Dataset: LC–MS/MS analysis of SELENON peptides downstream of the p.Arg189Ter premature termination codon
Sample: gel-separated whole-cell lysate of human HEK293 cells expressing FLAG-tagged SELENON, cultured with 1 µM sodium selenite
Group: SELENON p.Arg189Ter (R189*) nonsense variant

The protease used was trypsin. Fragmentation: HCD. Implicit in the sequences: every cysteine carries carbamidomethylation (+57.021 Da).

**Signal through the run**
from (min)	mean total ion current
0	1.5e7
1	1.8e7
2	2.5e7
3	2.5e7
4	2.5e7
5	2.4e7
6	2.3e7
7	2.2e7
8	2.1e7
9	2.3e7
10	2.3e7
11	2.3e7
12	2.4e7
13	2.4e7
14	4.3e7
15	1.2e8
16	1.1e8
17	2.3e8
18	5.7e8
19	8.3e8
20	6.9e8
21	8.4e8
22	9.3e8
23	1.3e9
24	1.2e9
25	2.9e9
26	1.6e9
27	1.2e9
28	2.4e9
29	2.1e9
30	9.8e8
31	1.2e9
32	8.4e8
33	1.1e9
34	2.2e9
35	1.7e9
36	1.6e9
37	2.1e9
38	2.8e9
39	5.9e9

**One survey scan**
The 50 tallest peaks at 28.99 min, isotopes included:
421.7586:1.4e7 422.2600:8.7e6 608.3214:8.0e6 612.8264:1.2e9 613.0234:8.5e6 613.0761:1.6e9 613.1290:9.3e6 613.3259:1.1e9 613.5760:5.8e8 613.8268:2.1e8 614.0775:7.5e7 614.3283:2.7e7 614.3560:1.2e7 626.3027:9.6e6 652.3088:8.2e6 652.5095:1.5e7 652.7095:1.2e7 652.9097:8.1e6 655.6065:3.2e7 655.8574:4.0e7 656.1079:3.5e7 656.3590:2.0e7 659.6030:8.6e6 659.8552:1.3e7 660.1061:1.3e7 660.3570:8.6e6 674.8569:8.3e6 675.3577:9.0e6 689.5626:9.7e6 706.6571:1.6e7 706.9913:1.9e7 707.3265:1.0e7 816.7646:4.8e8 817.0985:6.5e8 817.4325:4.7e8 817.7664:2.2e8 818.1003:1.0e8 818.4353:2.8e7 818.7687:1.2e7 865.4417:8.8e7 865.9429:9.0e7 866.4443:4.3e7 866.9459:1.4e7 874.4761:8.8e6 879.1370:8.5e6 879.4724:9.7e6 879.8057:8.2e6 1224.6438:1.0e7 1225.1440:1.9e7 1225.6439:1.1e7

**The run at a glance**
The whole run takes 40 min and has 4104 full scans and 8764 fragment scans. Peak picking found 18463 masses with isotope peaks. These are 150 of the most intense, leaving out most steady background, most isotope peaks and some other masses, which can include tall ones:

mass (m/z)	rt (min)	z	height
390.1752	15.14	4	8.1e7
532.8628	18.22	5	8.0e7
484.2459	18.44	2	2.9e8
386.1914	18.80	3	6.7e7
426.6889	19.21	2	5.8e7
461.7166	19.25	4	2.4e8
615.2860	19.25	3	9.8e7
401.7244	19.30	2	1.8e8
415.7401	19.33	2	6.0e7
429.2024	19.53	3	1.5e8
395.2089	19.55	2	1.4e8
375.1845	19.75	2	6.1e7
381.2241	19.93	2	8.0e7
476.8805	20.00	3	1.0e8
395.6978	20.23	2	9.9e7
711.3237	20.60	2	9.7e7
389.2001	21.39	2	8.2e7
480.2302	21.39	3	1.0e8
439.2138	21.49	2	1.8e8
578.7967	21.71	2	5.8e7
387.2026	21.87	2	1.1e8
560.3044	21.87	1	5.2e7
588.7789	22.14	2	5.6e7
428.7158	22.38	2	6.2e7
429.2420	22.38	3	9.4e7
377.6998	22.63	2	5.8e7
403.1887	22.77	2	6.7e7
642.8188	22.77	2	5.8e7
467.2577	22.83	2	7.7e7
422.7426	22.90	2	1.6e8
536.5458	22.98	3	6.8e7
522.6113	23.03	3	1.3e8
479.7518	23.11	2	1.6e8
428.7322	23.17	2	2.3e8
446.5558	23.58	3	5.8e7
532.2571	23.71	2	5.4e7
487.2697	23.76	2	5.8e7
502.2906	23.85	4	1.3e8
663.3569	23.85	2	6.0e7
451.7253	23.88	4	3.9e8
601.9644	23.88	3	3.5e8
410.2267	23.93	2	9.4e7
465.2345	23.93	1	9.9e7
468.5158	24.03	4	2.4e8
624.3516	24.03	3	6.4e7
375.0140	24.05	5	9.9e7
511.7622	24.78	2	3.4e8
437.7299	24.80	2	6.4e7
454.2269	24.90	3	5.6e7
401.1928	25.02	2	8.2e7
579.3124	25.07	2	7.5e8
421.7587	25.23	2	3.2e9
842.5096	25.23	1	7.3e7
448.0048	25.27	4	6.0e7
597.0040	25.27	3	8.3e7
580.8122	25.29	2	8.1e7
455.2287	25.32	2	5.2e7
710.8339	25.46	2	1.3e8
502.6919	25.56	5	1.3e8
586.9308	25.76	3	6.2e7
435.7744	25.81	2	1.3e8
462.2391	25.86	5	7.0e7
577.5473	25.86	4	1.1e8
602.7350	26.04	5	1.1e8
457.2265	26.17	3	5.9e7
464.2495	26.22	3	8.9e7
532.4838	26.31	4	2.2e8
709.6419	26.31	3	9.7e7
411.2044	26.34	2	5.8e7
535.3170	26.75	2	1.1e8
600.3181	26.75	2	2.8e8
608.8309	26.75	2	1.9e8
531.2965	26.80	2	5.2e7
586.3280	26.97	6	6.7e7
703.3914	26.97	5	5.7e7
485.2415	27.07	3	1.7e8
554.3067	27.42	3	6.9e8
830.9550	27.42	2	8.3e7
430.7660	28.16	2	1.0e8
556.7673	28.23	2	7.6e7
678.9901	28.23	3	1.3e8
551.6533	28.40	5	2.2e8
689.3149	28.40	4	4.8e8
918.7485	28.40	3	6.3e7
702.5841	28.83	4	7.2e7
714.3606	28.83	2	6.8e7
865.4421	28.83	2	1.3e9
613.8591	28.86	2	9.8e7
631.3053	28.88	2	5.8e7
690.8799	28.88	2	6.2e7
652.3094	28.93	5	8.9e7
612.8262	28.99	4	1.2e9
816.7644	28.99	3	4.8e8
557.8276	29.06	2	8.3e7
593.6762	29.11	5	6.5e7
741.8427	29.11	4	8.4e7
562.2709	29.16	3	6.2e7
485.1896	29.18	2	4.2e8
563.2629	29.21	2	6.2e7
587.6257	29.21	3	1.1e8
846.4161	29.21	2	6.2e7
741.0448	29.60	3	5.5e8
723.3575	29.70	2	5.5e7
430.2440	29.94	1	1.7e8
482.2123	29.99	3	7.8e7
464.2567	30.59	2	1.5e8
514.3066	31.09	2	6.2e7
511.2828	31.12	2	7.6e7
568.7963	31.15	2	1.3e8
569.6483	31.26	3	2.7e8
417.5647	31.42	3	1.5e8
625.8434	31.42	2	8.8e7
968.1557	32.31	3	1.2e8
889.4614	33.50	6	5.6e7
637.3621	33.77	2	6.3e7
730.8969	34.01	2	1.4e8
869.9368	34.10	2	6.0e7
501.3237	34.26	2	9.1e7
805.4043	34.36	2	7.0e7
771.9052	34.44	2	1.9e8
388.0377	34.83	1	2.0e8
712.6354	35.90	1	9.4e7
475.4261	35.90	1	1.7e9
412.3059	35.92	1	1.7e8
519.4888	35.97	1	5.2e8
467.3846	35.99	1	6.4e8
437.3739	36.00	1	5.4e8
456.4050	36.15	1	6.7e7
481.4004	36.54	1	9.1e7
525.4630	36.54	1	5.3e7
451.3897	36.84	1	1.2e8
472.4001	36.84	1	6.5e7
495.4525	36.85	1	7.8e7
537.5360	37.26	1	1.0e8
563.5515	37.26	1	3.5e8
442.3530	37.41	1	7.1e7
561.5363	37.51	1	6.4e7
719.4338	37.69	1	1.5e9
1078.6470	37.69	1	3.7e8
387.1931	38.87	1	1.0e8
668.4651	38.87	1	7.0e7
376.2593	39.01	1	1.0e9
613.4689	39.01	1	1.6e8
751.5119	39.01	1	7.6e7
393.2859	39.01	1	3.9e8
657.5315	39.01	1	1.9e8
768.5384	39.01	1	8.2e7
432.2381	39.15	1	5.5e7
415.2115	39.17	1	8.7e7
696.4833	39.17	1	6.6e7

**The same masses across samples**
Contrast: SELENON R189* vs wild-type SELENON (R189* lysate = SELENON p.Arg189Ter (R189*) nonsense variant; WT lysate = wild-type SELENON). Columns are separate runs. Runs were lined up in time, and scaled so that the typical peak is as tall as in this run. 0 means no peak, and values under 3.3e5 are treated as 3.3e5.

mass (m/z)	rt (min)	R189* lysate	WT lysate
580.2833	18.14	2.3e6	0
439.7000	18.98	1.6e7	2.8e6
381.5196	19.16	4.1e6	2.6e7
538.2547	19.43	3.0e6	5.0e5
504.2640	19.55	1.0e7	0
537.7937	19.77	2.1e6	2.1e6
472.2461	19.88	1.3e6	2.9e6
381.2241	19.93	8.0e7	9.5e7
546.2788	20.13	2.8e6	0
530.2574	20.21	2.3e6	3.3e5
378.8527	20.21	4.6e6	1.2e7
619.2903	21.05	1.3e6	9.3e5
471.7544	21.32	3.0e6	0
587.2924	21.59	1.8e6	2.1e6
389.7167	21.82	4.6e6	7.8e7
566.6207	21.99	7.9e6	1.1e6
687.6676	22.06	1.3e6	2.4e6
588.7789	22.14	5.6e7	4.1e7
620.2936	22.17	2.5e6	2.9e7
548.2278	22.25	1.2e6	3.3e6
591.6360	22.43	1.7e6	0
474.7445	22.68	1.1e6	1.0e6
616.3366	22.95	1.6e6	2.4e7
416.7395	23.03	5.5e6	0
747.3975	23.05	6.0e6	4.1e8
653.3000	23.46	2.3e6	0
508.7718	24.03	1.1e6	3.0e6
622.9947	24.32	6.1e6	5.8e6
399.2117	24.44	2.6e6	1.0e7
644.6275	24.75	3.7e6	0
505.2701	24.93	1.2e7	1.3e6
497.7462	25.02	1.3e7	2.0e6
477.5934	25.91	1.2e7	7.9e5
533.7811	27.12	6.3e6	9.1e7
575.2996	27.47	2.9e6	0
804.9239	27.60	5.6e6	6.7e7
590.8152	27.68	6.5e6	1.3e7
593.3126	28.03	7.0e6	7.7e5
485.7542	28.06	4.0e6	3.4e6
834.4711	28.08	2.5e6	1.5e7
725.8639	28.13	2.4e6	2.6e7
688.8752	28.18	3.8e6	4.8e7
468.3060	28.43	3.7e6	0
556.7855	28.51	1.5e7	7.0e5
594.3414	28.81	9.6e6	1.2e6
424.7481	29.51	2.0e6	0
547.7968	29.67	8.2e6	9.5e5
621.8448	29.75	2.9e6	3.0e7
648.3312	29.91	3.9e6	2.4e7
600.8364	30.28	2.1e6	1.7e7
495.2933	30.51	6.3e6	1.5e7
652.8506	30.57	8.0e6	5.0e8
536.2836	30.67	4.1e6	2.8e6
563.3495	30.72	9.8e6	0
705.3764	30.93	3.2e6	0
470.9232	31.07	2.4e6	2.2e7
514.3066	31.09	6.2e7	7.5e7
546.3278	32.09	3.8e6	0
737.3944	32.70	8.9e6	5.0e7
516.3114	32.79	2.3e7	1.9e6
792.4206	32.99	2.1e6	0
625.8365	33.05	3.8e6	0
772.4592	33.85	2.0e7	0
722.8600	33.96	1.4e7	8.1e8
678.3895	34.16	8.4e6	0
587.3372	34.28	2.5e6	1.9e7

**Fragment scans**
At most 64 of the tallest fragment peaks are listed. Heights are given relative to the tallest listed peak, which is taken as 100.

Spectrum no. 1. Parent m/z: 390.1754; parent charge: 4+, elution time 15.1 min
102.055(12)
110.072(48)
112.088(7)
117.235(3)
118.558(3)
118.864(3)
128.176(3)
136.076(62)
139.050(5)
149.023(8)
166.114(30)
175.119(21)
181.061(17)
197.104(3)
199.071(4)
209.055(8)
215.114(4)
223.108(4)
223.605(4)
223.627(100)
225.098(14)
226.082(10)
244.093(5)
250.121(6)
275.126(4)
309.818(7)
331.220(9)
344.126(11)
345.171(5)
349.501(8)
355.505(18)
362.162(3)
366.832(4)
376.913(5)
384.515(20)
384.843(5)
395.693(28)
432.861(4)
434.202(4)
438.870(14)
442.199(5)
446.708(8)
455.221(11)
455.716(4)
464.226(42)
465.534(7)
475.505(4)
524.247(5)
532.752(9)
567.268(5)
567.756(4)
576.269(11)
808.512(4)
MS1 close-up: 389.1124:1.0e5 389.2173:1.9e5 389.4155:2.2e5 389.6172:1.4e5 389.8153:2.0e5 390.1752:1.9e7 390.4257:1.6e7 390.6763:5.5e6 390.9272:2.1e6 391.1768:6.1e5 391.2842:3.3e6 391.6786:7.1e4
Candidates, best first: {"ENYSHHTQDDRR": 0.99}
Fragment assignments: y3++ (223.63); immonium Y (136.08); immonium H (110.07); y7++ (464.23); y2++ (166.11); y6++ (395.69); y1 (175.12); y9+++ (384.52); y8+++ (355.51); SH internal (225.10); y10+++ (438.87); a1 (102.06); y9++ (576.27); y7-H2O++ (455.22); b2-H2O (226.08); y2 (331.22); y8++ (532.75); immonium R-NH3 (112.09); y7+++ (309.82); b2 (244.09); y5++ (345.17); y9-H2O++ (567.27); y3-NH3++ (215.11); y9-NH3++ (567.76); HH internal (275.13); SH-CO internal (197.10)

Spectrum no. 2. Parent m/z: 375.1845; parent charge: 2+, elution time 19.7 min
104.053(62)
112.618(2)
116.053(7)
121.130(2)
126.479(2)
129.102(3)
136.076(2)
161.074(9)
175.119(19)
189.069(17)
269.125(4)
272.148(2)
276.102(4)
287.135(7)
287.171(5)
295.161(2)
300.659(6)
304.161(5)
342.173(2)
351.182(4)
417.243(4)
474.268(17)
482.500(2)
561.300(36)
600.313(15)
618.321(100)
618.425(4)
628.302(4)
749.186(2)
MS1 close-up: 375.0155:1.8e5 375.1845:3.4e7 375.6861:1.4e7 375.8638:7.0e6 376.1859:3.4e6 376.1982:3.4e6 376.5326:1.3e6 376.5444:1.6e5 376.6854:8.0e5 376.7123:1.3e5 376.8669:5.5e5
Candidates, best first: {"MGSGIER": 0.99}
Fragment assignments: y6 (618.32); immonium M (104.05); y5 (561.30); y1 (175.12); b2 (189.07); y4 (474.27); y6-H2O (600.31); a2 (161.07); y2-NH3 (287.14); y6-H2O++ (300.66); y2 (304.16); y3 (417.24); b3 (276.10); y5-H2O++ (272.15)

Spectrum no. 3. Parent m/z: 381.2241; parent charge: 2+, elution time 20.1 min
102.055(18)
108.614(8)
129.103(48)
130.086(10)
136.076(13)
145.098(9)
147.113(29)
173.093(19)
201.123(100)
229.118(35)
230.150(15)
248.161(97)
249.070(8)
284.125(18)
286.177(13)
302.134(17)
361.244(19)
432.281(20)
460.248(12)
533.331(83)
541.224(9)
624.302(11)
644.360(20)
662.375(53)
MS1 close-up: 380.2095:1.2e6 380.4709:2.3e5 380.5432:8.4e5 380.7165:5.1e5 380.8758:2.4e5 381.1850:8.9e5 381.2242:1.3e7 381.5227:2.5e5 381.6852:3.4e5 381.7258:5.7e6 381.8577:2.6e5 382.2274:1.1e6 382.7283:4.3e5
Candidates, best first: {"VETAITK": 0.99}
Fragment assignments: a2 (201.12); y2 (248.16); y5 (533.33); y6 (662.38); y1-H2O (129.10); b2 (229.12); y1 (147.11); y6-H2O (644.36); y4 (432.28); TA internal (173.09); y3 (361.24); ETA-H2O internal (284.13); immonium E (102.06); ETA internal (302.13); y2-H2O (230.15); TAI internal (286.18); y1-NH3 (130.09); TA-CO internal (145.10)

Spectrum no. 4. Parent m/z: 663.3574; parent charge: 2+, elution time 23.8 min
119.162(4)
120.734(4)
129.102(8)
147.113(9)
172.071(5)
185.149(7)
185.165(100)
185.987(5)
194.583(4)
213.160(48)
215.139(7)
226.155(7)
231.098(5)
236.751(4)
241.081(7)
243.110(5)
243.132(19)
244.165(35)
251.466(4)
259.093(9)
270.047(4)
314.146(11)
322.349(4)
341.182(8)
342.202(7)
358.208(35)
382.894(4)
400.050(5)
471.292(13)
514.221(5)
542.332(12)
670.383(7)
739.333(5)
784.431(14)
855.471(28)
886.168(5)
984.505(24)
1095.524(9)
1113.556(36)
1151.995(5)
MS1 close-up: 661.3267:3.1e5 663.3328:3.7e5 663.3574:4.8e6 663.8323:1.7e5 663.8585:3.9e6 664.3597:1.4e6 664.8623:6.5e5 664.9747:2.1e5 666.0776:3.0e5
Candidates, best first: {"VLEEANQAINPK": 0.99}
Fragment assignments: a2 (185.17); b2 (213.16); y10 (1113.56); y3 (358.21); y2 (244.17); y8 (855.47); y9 (984.51); LE internal (243.13); y7 (784.43); y4 (471.29); y5 (542.33); ANQ internal (314.15); EE internal (259.09); y1 (147.11); y3-NH3 (341.18); y1-H2O (129.10); y6 (670.38); y2-H2O (226.16); LE-CO internal (215.14); b3 (342.20); EE-H2O internal (241.08); NQ internal (243.11); EE-CO internal (231.10)

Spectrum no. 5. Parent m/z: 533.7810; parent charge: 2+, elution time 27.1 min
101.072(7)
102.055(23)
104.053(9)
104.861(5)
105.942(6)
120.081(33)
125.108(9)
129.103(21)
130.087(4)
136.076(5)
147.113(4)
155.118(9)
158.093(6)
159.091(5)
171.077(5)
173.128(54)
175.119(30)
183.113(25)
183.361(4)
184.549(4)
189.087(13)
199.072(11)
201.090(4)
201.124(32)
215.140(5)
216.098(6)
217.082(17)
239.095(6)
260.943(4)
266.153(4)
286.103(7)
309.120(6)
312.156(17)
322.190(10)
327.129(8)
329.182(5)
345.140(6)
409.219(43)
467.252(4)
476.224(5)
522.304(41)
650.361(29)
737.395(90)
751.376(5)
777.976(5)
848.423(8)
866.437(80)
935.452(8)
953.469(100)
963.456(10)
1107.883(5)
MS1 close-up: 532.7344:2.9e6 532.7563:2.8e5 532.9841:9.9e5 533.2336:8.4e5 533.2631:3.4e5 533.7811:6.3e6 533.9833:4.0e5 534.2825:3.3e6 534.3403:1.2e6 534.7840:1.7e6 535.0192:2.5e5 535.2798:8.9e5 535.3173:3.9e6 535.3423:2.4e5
Candidates, best first: {"LSESQLSFR": 0.99}
Fragment assignments: y8 (953.47); y6 (737.40); y7 (866.44); a2 (173.13); y3 (409.22); y4 (522.30); immonium F (120.08); b2 (201.12); y1 (175.12); y5 (650.36); b2-H2O (183.11); immonium E (102.06); b3-H2O (312.16); SE internal (217.08); SE-CO internal (189.09); SE-H2O internal (199.07); y2 (322.19); y7-H2O (848.42); y8-H2O (935.45); ESQ-H2O internal (327.13); immonium Q (101.07); SQ internal (216.10); ESQ internal (345.14); y1-NH3 (158.09); SQL internal (329.18)

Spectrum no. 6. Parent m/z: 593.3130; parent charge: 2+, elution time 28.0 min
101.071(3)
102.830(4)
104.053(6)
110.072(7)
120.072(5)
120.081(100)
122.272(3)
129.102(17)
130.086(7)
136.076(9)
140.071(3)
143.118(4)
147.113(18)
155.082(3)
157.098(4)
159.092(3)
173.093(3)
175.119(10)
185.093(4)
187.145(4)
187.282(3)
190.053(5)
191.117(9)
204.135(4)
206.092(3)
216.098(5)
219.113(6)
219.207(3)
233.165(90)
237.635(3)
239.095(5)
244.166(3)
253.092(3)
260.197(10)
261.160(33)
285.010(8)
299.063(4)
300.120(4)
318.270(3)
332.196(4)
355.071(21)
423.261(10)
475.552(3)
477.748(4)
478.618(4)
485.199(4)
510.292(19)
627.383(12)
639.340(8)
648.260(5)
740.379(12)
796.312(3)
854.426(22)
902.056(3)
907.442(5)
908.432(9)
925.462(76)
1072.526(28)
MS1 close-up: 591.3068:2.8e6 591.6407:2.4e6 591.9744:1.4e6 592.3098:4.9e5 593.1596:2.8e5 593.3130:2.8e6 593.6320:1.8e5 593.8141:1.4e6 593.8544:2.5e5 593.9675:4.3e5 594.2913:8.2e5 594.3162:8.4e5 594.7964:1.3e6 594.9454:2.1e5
Candidates, best first: {"IFANTESYLK": 0.99}
Fragment assignments: immonium F (120.08); a2 (233.17); y8 (925.46); b2 (261.16); y9 (1072.53); y7 (854.43); y4 (510.29); y1 (147.11); y1-H2O (129.10); y6 (740.38); y2 (260.20); y3 (423.26); FA-CO internal (191.12); immonium Y (136.08); y5 (639.34); y1-NH3 (130.09); FA internal (219.11); NT internal (216.10); b3 (332.20)

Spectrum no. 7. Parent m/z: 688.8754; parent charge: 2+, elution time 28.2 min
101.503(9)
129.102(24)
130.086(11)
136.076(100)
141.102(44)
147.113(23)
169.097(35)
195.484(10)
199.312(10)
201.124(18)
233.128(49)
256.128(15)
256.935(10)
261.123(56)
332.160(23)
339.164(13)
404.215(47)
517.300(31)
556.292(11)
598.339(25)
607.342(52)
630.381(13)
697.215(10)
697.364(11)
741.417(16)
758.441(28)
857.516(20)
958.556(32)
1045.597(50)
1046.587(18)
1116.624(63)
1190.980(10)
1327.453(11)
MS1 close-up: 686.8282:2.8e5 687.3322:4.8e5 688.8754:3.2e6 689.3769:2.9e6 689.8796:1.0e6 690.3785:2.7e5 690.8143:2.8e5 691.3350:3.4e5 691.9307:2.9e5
Candidates, best first: {"YPASTVQILGAEK": 0.99}
Fragment assignments: immonium Y (136.08); y11 (1116.62); b2 (261.12); y12++ (607.34); y10 (1045.60); a2 (233.13); y4 (404.22); PA-CO internal (141.10); PA internal (169.10); y9 (958.56); y5 (517.30); y7 (758.44); y12-H2O++ (598.34); y1-H2O (129.10); y1 (147.11); b3 (332.16); y8 (857.52); TV internal (201.12); y7-NH3 (741.42); PAS internal (256.13); y6 (630.38); y1-NH3 (130.09)

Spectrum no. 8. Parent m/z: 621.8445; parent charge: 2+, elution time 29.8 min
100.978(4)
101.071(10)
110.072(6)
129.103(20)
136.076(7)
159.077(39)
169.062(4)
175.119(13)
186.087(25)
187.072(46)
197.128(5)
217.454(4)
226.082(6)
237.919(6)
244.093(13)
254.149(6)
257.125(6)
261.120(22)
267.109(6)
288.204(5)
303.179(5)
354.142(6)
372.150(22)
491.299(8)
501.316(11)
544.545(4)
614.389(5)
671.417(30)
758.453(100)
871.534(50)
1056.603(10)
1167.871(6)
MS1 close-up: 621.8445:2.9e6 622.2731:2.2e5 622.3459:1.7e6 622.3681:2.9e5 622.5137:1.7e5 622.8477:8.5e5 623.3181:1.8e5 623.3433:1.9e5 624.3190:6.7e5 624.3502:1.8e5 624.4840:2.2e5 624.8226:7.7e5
Candidates, best first: {"DAGQISGLNVLR": 0.99}
Fragment assignments: y7 (758.45); y8 (871.53); b2 (187.07); a2 (159.08); y6 (671.42); GQ internal (186.09); b4 (372.15); b3 (244.09); y1 (175.12); y4 (501.32); immonium Q (101.07); y10 (1056.60); y9-H2O++ (491.30); b4-H2O (354.14); AGQ internal (257.13); b3-H2O (226.08); y5 (614.39); y2 (288.20); b2-H2O (169.06)

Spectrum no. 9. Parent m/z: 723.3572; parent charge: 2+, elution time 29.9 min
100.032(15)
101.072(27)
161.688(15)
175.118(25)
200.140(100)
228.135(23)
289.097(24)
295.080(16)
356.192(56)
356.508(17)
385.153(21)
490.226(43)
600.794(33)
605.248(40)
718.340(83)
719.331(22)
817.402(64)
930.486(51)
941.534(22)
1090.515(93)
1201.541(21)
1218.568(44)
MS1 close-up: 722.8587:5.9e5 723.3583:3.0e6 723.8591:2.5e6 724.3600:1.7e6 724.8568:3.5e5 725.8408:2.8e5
Candidates, best first: {"NLQCLVIDEADR": 0.99}
Fragment assignments: a2 (200.14); y9 (1090.52); y6 (718.34); y7 (817.40); b3 (356.19); y8 (930.49); y10 (1218.57); y4 (490.23); y5 (605.25); y10-H2O++ (600.79); immonium Q (101.07); y1 (175.12); QC internal (289.10); b2 (228.14); y10-NH3 (1201.54)

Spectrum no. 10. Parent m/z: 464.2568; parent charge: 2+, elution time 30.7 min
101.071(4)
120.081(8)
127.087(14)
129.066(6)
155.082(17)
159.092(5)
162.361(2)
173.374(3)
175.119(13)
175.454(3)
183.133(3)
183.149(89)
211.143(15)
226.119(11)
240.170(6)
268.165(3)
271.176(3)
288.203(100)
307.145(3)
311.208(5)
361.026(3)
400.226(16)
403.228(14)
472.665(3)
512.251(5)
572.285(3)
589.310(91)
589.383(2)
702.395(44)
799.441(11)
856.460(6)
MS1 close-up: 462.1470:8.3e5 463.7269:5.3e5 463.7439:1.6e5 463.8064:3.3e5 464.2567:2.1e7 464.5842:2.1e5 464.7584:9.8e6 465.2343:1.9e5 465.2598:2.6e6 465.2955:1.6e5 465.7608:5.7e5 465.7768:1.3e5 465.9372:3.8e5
Candidates, best first: {"AGPIWDLR": 0.99}
Fragment assignments: y2 (288.20); y4 (589.31); PI-CO internal (183.15); y5 (702.40); GP internal (155.08); y6++ (400.23); PI internal (211.14); y3 (403.23); GP-CO internal (127.09); y1 (175.12); y6 (799.44); b3 (226.12); b2 (129.07); y7 (856.46); PIWD internal (512.25); immonium W (159.09); a2 (101.07); GPI internal (268.17); y2-NH3 (271.18); y4-NH3 (572.29)

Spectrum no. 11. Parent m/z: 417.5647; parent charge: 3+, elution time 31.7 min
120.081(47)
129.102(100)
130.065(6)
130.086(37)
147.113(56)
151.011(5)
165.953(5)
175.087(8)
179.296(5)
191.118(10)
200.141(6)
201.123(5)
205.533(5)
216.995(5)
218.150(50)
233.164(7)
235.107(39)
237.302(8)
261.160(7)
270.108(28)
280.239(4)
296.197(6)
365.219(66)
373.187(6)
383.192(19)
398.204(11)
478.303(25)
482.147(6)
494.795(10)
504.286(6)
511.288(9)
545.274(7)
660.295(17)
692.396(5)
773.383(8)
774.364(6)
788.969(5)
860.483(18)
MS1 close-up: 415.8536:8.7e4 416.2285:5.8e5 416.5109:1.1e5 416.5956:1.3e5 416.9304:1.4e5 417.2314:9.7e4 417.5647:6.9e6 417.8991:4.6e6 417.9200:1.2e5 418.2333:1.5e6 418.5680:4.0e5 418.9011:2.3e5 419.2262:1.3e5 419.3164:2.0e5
Candidates, best first: {"DFKPGDLIFAK": 0.99}
Fragment assignments: y1-H2O (129.10); y3 (365.22); y1 (147.11); y2 (218.15); immonium F (120.08); a2 (235.11); y1-NH3 (130.09); PGD internal (270.11); y4 (478.30); PGDL internal (383.19); y8 (860.48); b6 (660.30); KPGD internal (398.20); y9++ (494.80); b7 (773.38); IF internal (261.16); b5 (545.27); IF-CO internal (233.16); b3-H2O (373.19); y5++ (296.20); y2-H2O (200.14); y2-NH3 (201.12)

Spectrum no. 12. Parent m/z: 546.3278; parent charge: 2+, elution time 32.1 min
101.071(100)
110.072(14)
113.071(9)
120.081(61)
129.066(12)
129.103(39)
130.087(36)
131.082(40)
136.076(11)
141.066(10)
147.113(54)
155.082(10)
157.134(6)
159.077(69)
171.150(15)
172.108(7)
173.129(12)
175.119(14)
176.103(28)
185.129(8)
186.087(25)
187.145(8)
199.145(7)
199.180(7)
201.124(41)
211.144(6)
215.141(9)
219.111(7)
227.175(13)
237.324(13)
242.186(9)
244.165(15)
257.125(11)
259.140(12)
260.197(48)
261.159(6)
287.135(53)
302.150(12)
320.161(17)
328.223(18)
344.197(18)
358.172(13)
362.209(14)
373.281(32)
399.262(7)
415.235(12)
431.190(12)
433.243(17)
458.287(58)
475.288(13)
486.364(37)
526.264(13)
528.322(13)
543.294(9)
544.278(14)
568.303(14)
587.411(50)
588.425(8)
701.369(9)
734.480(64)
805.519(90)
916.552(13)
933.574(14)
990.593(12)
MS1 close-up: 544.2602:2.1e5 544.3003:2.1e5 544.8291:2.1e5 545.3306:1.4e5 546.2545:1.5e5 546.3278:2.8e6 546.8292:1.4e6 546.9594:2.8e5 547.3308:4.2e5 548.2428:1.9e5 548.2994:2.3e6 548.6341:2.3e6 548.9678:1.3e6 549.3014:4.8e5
Candidates, best first: {"TGQAFTLLLK": 0.99}
Fragment assignments: immonium Q (101.07); y7 (805.52); b2 (159.08); y6 (734.48); immonium F (120.08); y8-H2O++ (458.29); y1 (147.11); b3 (287.14); y5 (587.41); y2 (260.20); a2 (131.08); y1-H2O (129.10); y4 (486.36); y1-NH3 (130.09); y3 (373.28); GQ internal (186.09); FTL-H2O internal (344.20); TLL internal (328.22); AFTL internal (433.24); AFT internal (320.16); FTL internal (362.21); y8 (933.57); y8-NH3 (916.55); LL internal (227.18); b4 (358.17); FTLL internal (475.29); AFT-H2O internal (302.15); a3 (259.14); y9 (990.59); GQA internal (257.13); b2-H2O (141.07); y2-H2O (242.19); TL internal (215.14); TL-CO internal (187.15); AF internal (219.11); LL-CO internal (199.18)

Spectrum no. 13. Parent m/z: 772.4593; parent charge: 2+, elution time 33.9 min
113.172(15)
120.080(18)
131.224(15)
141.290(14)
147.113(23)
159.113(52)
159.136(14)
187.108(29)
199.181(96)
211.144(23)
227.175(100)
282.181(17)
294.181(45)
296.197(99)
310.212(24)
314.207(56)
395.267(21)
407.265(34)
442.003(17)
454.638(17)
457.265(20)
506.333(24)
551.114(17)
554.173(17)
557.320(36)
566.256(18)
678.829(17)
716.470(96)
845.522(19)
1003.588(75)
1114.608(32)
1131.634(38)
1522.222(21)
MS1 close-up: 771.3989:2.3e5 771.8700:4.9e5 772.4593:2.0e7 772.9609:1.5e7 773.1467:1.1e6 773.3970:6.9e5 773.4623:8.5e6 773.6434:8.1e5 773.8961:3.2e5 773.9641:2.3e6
Candidates, best first: {"ILSVQGTEPLVLFK": 0.99}
Fragment assignments: b2 (227.18); b3-H2O (296.20); a2 (199.18); y6 (716.47); y9 (1003.59); b3 (314.21); SV-CO internal (159.11); y2 (294.18); y10 (1131.63); y10-H2O++ (557.32); y3 (407.27); y10-NH3 (1114.61); SV internal (187.11); y4 (506.33); PLV internal (310.21); y1 (147.11); PL internal (211.14); b4-H2O (395.27); immonium F (120.08)

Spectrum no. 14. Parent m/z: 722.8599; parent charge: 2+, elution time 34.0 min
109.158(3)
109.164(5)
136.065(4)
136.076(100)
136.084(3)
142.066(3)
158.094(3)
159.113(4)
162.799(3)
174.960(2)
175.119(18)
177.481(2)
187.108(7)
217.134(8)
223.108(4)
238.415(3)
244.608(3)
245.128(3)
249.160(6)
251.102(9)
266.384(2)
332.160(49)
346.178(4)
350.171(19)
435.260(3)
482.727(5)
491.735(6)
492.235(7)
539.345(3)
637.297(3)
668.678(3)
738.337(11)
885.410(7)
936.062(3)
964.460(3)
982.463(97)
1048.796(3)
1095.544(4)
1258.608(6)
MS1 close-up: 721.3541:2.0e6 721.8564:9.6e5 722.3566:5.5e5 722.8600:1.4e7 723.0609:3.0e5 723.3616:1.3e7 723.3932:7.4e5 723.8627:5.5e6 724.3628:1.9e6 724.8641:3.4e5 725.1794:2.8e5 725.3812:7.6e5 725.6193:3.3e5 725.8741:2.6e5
Candidates, best first: {"VSYLPFTEAFDR": 0.99}
Fragment assignments: immonium Y (136.08); y8 (982.46); b3-H2O (332.16); b3 (350.17); y1 (175.12); y6 (738.34); SY internal (251.10); PF-CO internal (217.13); y7 (885.41); b2 (187.11); y8++ M+1 (492.24); y10 (1258.61); y8++ (491.74); y8-H2O++ (482.73); SY-CO internal (223.11); y9 (1095.54); a2 (159.11); PFT internal (346.18); PF internal (245.13); y5 (637.30); y1-NH3 (158.09); y8-H2O (964.46)

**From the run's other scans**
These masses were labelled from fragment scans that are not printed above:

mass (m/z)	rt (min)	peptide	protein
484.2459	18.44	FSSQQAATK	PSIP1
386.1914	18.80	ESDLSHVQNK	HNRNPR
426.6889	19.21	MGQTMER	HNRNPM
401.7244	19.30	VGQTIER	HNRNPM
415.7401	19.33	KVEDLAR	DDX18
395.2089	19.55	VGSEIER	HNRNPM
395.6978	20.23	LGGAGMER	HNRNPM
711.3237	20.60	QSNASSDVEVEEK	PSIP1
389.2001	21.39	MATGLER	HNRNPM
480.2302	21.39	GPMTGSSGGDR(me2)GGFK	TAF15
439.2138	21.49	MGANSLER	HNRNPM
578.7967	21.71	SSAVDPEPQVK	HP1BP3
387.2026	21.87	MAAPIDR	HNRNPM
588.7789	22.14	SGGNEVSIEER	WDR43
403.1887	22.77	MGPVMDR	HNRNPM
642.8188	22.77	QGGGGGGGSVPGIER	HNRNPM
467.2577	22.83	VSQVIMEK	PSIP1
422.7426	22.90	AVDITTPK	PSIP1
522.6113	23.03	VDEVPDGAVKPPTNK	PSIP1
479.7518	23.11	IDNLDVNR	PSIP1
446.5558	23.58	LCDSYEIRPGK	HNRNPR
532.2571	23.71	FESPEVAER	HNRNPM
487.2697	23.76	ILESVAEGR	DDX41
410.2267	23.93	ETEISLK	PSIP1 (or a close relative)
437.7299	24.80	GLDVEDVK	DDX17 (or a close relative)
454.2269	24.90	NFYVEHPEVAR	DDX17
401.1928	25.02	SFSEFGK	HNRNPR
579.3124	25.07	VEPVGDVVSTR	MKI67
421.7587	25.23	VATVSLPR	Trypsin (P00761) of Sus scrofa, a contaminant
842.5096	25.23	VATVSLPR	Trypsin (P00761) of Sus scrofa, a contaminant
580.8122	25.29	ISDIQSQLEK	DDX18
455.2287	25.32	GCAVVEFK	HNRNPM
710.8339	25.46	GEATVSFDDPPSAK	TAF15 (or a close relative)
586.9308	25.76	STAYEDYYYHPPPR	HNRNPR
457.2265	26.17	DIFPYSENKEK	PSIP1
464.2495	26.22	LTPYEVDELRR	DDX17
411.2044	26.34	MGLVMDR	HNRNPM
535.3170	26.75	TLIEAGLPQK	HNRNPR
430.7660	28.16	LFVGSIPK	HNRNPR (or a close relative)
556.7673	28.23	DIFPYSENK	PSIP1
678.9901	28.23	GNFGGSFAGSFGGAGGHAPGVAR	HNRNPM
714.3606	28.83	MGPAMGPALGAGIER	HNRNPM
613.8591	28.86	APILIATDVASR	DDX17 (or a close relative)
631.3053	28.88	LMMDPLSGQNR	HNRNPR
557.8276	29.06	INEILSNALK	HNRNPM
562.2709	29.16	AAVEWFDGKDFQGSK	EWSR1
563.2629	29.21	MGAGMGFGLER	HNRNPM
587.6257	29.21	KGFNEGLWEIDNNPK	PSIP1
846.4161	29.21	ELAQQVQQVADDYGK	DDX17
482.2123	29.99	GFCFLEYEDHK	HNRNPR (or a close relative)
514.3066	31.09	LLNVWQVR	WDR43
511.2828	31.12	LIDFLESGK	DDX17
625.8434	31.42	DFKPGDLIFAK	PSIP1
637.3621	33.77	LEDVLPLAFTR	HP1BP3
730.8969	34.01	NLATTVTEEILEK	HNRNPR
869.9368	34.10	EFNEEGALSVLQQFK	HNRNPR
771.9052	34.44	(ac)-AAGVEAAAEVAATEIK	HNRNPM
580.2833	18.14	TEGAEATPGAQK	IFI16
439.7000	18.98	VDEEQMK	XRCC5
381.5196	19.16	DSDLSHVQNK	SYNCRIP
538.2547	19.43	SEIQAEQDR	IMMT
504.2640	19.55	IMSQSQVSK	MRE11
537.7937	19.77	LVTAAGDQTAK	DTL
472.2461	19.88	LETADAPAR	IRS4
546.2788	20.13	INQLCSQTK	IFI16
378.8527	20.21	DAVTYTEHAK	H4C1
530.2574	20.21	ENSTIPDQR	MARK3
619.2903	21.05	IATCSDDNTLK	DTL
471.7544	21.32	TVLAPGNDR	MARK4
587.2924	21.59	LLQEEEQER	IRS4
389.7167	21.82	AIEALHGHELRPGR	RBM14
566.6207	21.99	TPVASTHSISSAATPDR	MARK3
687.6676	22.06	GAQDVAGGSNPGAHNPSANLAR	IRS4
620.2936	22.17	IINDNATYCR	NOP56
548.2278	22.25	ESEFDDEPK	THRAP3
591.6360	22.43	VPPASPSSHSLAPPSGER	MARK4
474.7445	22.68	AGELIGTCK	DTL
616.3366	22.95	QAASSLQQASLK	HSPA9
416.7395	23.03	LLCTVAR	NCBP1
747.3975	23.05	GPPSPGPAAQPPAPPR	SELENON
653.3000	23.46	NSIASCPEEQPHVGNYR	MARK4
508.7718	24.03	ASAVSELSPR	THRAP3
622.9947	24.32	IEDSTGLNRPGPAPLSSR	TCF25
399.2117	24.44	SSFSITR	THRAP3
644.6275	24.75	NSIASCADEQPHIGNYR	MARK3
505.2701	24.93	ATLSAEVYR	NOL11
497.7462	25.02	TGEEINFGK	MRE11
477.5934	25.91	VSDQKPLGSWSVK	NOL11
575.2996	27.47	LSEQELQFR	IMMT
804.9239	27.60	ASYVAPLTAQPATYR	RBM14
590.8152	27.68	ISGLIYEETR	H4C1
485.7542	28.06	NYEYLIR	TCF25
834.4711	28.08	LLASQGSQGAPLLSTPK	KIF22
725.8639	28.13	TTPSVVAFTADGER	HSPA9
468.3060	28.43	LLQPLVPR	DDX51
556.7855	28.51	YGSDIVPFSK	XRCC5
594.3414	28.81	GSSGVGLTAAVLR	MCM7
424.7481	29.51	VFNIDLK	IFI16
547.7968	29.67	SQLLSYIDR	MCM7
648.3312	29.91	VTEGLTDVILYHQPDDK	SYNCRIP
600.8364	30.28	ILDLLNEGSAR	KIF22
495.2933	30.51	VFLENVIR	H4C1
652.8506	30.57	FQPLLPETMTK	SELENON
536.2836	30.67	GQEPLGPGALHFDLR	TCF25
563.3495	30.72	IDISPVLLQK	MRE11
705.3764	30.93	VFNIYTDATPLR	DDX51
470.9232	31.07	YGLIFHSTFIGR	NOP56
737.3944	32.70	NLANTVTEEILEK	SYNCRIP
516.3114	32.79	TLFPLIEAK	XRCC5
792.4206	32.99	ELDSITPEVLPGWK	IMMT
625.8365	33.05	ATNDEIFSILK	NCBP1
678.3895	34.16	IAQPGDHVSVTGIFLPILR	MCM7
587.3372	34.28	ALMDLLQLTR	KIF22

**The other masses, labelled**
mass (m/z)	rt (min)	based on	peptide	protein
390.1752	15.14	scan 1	ENYSHHTQDDRR	TAF15
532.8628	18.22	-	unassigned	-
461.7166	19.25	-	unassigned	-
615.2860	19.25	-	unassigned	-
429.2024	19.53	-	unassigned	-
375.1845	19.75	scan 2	MGSGIER	HNRNPM
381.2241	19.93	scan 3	VETAITK	WDR43
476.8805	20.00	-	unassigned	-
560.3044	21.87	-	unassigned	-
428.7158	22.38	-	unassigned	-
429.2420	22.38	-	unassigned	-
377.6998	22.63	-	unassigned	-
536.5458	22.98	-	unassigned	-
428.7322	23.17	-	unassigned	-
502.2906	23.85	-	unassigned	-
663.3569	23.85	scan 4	VLEEANQAINPK	DDX17
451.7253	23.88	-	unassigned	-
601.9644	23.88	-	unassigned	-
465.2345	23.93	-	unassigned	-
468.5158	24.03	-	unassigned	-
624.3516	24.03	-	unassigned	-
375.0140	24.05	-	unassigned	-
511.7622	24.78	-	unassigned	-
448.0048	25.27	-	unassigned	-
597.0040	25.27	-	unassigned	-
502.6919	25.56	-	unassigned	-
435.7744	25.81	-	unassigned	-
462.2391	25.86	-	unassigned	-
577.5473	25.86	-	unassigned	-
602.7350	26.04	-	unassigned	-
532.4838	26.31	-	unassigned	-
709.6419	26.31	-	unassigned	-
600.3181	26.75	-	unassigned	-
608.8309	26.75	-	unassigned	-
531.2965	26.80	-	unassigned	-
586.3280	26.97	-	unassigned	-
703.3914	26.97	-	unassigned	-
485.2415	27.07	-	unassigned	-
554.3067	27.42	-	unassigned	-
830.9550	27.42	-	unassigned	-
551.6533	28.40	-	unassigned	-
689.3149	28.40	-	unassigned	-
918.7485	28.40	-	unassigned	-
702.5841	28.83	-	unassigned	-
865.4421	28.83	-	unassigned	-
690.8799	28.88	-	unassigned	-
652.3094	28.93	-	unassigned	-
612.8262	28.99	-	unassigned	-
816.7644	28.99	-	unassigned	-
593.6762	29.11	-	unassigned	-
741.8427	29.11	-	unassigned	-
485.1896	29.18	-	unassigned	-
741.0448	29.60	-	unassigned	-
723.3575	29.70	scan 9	NLQCLVIDEADR	DDX18
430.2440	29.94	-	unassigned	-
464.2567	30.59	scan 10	AGPIWDLR	HNRNPR (or a close relative)
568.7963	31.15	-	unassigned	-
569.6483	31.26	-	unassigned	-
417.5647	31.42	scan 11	DFKPGDLIFAK	PSIP1
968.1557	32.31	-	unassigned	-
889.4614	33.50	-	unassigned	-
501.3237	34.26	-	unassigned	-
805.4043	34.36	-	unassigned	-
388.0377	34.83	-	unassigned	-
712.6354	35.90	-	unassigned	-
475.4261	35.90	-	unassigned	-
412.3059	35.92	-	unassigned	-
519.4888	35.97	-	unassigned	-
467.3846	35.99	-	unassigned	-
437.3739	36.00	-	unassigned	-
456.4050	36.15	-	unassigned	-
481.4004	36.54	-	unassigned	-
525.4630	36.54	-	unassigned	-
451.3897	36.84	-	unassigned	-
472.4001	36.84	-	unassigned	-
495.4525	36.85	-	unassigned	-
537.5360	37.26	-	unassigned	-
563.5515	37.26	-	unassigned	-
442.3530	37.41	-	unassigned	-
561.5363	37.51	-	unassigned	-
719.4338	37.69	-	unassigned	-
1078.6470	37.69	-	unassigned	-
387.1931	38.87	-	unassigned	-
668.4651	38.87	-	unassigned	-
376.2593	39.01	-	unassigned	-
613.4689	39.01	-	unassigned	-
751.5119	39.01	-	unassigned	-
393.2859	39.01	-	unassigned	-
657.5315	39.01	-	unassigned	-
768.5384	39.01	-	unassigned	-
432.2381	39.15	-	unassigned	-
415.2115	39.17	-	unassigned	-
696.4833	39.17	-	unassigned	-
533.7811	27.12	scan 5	LSESQLSFR	RBM14
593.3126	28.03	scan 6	IFANTESYLK	NCBP1
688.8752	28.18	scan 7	YPASTVQILGAEK	NOP56
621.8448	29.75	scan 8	DAGQISGLNVLR	HSPA9
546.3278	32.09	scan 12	TGQAFTLLLK	DDX51
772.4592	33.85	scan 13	ILSVQGTEPLVLFK	NOL11
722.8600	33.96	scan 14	VSYLPFTEAFDR	SELENON

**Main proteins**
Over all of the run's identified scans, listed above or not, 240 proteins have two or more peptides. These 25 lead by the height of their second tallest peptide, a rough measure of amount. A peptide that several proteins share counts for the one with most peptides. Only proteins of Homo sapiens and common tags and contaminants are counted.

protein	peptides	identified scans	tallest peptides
Heterogeneous nuclear ribonucleoprotein M (HNRNPM, P52272)	54	257	1.9e8 1.8e8 1.8e8
PC4 and SFRS1-interacting protein (PSIP1, O75475)	44	198	2.9e8 1.6e8 1.6e8
Heterogeneous nuclear ribonucleoprotein R (HNRNPR, O43390)	41	152	1.5e8 1.4e8 1.1e8
TATA-binding protein-associated factor 2N (TAF15, Q92804)	16	61	1.3e8 1.0e8 8.1e7
Probable ATP-dependent RNA helicase DDX17 (DDX17, Q92841)	41	124	9.8e7 8.9e7 7.6e7
WD repeat-containing protein 43 (WDR43, Q15061)	34	80	8.0e7 6.2e7 5.6e7
ATP-dependent RNA helicase DDX18 (DDX18, Q9NVP1)	34	96	8.1e7 6.0e7 5.5e7
Heterochromatin protein 1-binding protein 3 (HP1BP3, Q5SSJ5)	32	67	6.3e7 5.8e7 4.9e7
Protein Red (IK, Q13123)	37	80	4.8e7 4.3e7 3.8e7
RNA-binding protein EWS (EWSR1, Q01844)	13	41	6.2e7 4.3e7 1.8e7
Something about silencing protein 10 (UTP3, Q9NQZ2)	22	37	4.3e7 4.2e7 4.0e7
ATP-dependent RNA helicase DDX3X (DDX3X, O00571)	42	91	5.6e7 3.6e7 3.5e7
DBIRD complex subunit ZNF326 (ZNF326, Q5BKZ1)	27	60	4.8e7 3.3e7 2.5e7
Trypsin (P00761, Sus scrofa), a common contaminant	4	78	3.2e9 2.8e7 3.1e6
Endoplasmic reticulum chaperone BiP (HSPA5, P11021)	36	66	3.7e7 2.8e7 2.7e7
SUN domain-containing protein 2 (SUN2, Q9UH99)	28	51	2.9e7 2.5e7 2.3e7
DNA-directed RNA polymerase I subunit RPA34 (POLR1G, O15446)	13	25	2.9e7 2.2e7 1.9e7
Keratin, type II cytoskeletal 1 (KRT1, P04264), a common contaminant	26	42	3.2e7 2.1e7 1.9e7
Interleukin enhancer-binding factor 3 (ILF3, Q12906)	27	43	2.0e7 2.0e7 2.0e7
Keratin, type I cytoskeletal 10 (KRT10, P13645), a common contaminant	19	29	3.5e7 2.0e7 2.0e7
GTP-binding protein 4 (GTPBP4, Q9BZE4)	28	42	1.9e7 1.8e7 1.7e7
Histone acetyltransferase KAT7 (KAT7, O95251)	23	39	1.9e7 1.8e7 1.2e7
X-ray repair cross-complementing protein 5 (XRCC5, P13010)	33	47	2.3e7 1.6e7 1.5e7
Poly(A)-specific ribonuclease PARN (PARN, O95453)	29	35	1.8e7 1.6e7 1.3e7
Nucleolar protein 10 (NOL10, Q9BSC4)	26	31	1.7e7 1.6e7 1.5e7

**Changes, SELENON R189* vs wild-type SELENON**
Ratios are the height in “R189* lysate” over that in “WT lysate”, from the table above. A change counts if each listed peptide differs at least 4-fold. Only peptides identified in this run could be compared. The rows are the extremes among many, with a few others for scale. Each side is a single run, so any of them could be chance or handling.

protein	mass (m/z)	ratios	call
Double-strand break repair protein MRE11 (MRE11, P49959)	497.7462, 504.2640, 563.3495	6.5, over 30, over 30	more in R189* lysate
Nucleolar protein 11 (NOL11, Q9H8H0)	772.4592, 477.5934, 505.2701	over 61, 15, 9.2	more in R189* lysate
X-ray repair cross-complementing protein 5 (XRCC5, P13010)	516.3114, 439.7000, 556.7855	12, 5.7, 21	more in R189* lysate
Nuclear cap-binding protein subunit 1 (NCBP1, Q09161)	593.3126, 416.7395, 625.8365	9.1, over 17, over 12	more in R189* lysate
ATP-dependent RNA helicase DDX51 (DDX51, Q8N8A6)	546.3278, 468.3060, 705.3764	over 12, over 11, over 9.7	more in R189* lysate, not detected in WT lysate
DNA replication licensing factor MCM7 (MCM7, P33993)	594.3414, 678.3895, 547.7968	8, over 25, 8.6	more in R189* lysate
MAP/microtubule affinity-regulating kinase 3 (MARK3, P27448)	566.6207, 644.6275, 530.2574	7.2, over 11, 7	more in R189* lysate
Gamma-interferon-inducible protein 16 (IFI16, Q16666)	546.2788, 580.2833, 424.7481	over 8.5, over 7, over 6.1	more in R189* lysate, not detected in WT lysate
MAP/microtubule affinity-regulating kinase 4 (MARK4, Q96L34)	471.7544, 653.3000, 591.6360	over 9.1, over 7, over 5.2	more in R189* lysate, not detected in WT lysate
MICOS complex subunit MIC60 (IMMT, Q16891)	538.2547, 575.2996, 792.4206	6, over 8.8, over 6.4	more in R189* lysate
Ribosome quality control complex subunit TCF25 (TCF25, Q9BQ70)	622.9947, 536.2836, 485.7542	1.1, 1.46, 1.2	not clearly different
Denticleless protein homolog (DTL, Q9NZJ0)	537.7937, 619.2903, 474.7445	1, 1.4, 1.1	not clearly different
WD repeat-containing protein 43 (WDR43, Q15061)	381.2241, 514.3066, 588.7789	0.84, 0.83, 1.4	not clearly different
Insulin receptor substrate 4 (IRS4, O14654)	587.2924, 472.2461, 687.6676	0.86, 0.45, 0.54	not clearly different
Histone H4 (H4C1, P62805)	590.8152, 495.2933, 378.8527	0.5, 0.42, 0.38	not clearly different
Thyroid hormone receptor-associated protein 3 (THRAP3, Q9Y2W1)	399.2117, 548.2278, 508.7718	0.26, 0.36, 0.37	not clearly different
Heterogeneous nuclear ribonucleoprotein Q (SYNCRIP, O60506)	737.3944, 381.5196, 648.3312	0.18, 0.16, 0.16	less in R189* lysate
Kinesin-like protein KIF22 (KIF22, Q14807)	834.4711, 587.3372, 600.8364	0.17, 0.13, 0.12	less in R189* lysate
Stress-70 protein, mitochondrial (HSPA9, P38646)	621.8448, 725.8639, 616.3366	0.097, 0.092, 0.067	less in R189* lysate
Nucleolar protein 56 (NOP56, O00567)	688.8752, 620.2936, 470.9232	0.079, 0.086, 0.11	less in R189* lysate
RNA-binding protein 14 (RBM14, Q96PK6)	533.7811, 804.9239, 389.7167	0.069, 0.084, 0.059	less in R189* lysate
Selenoprotein N (SELENON, Q9NZV5)	722.8600, 652.8506, 747.3975	0.017, 0.016, 0.015	less in R189* lysate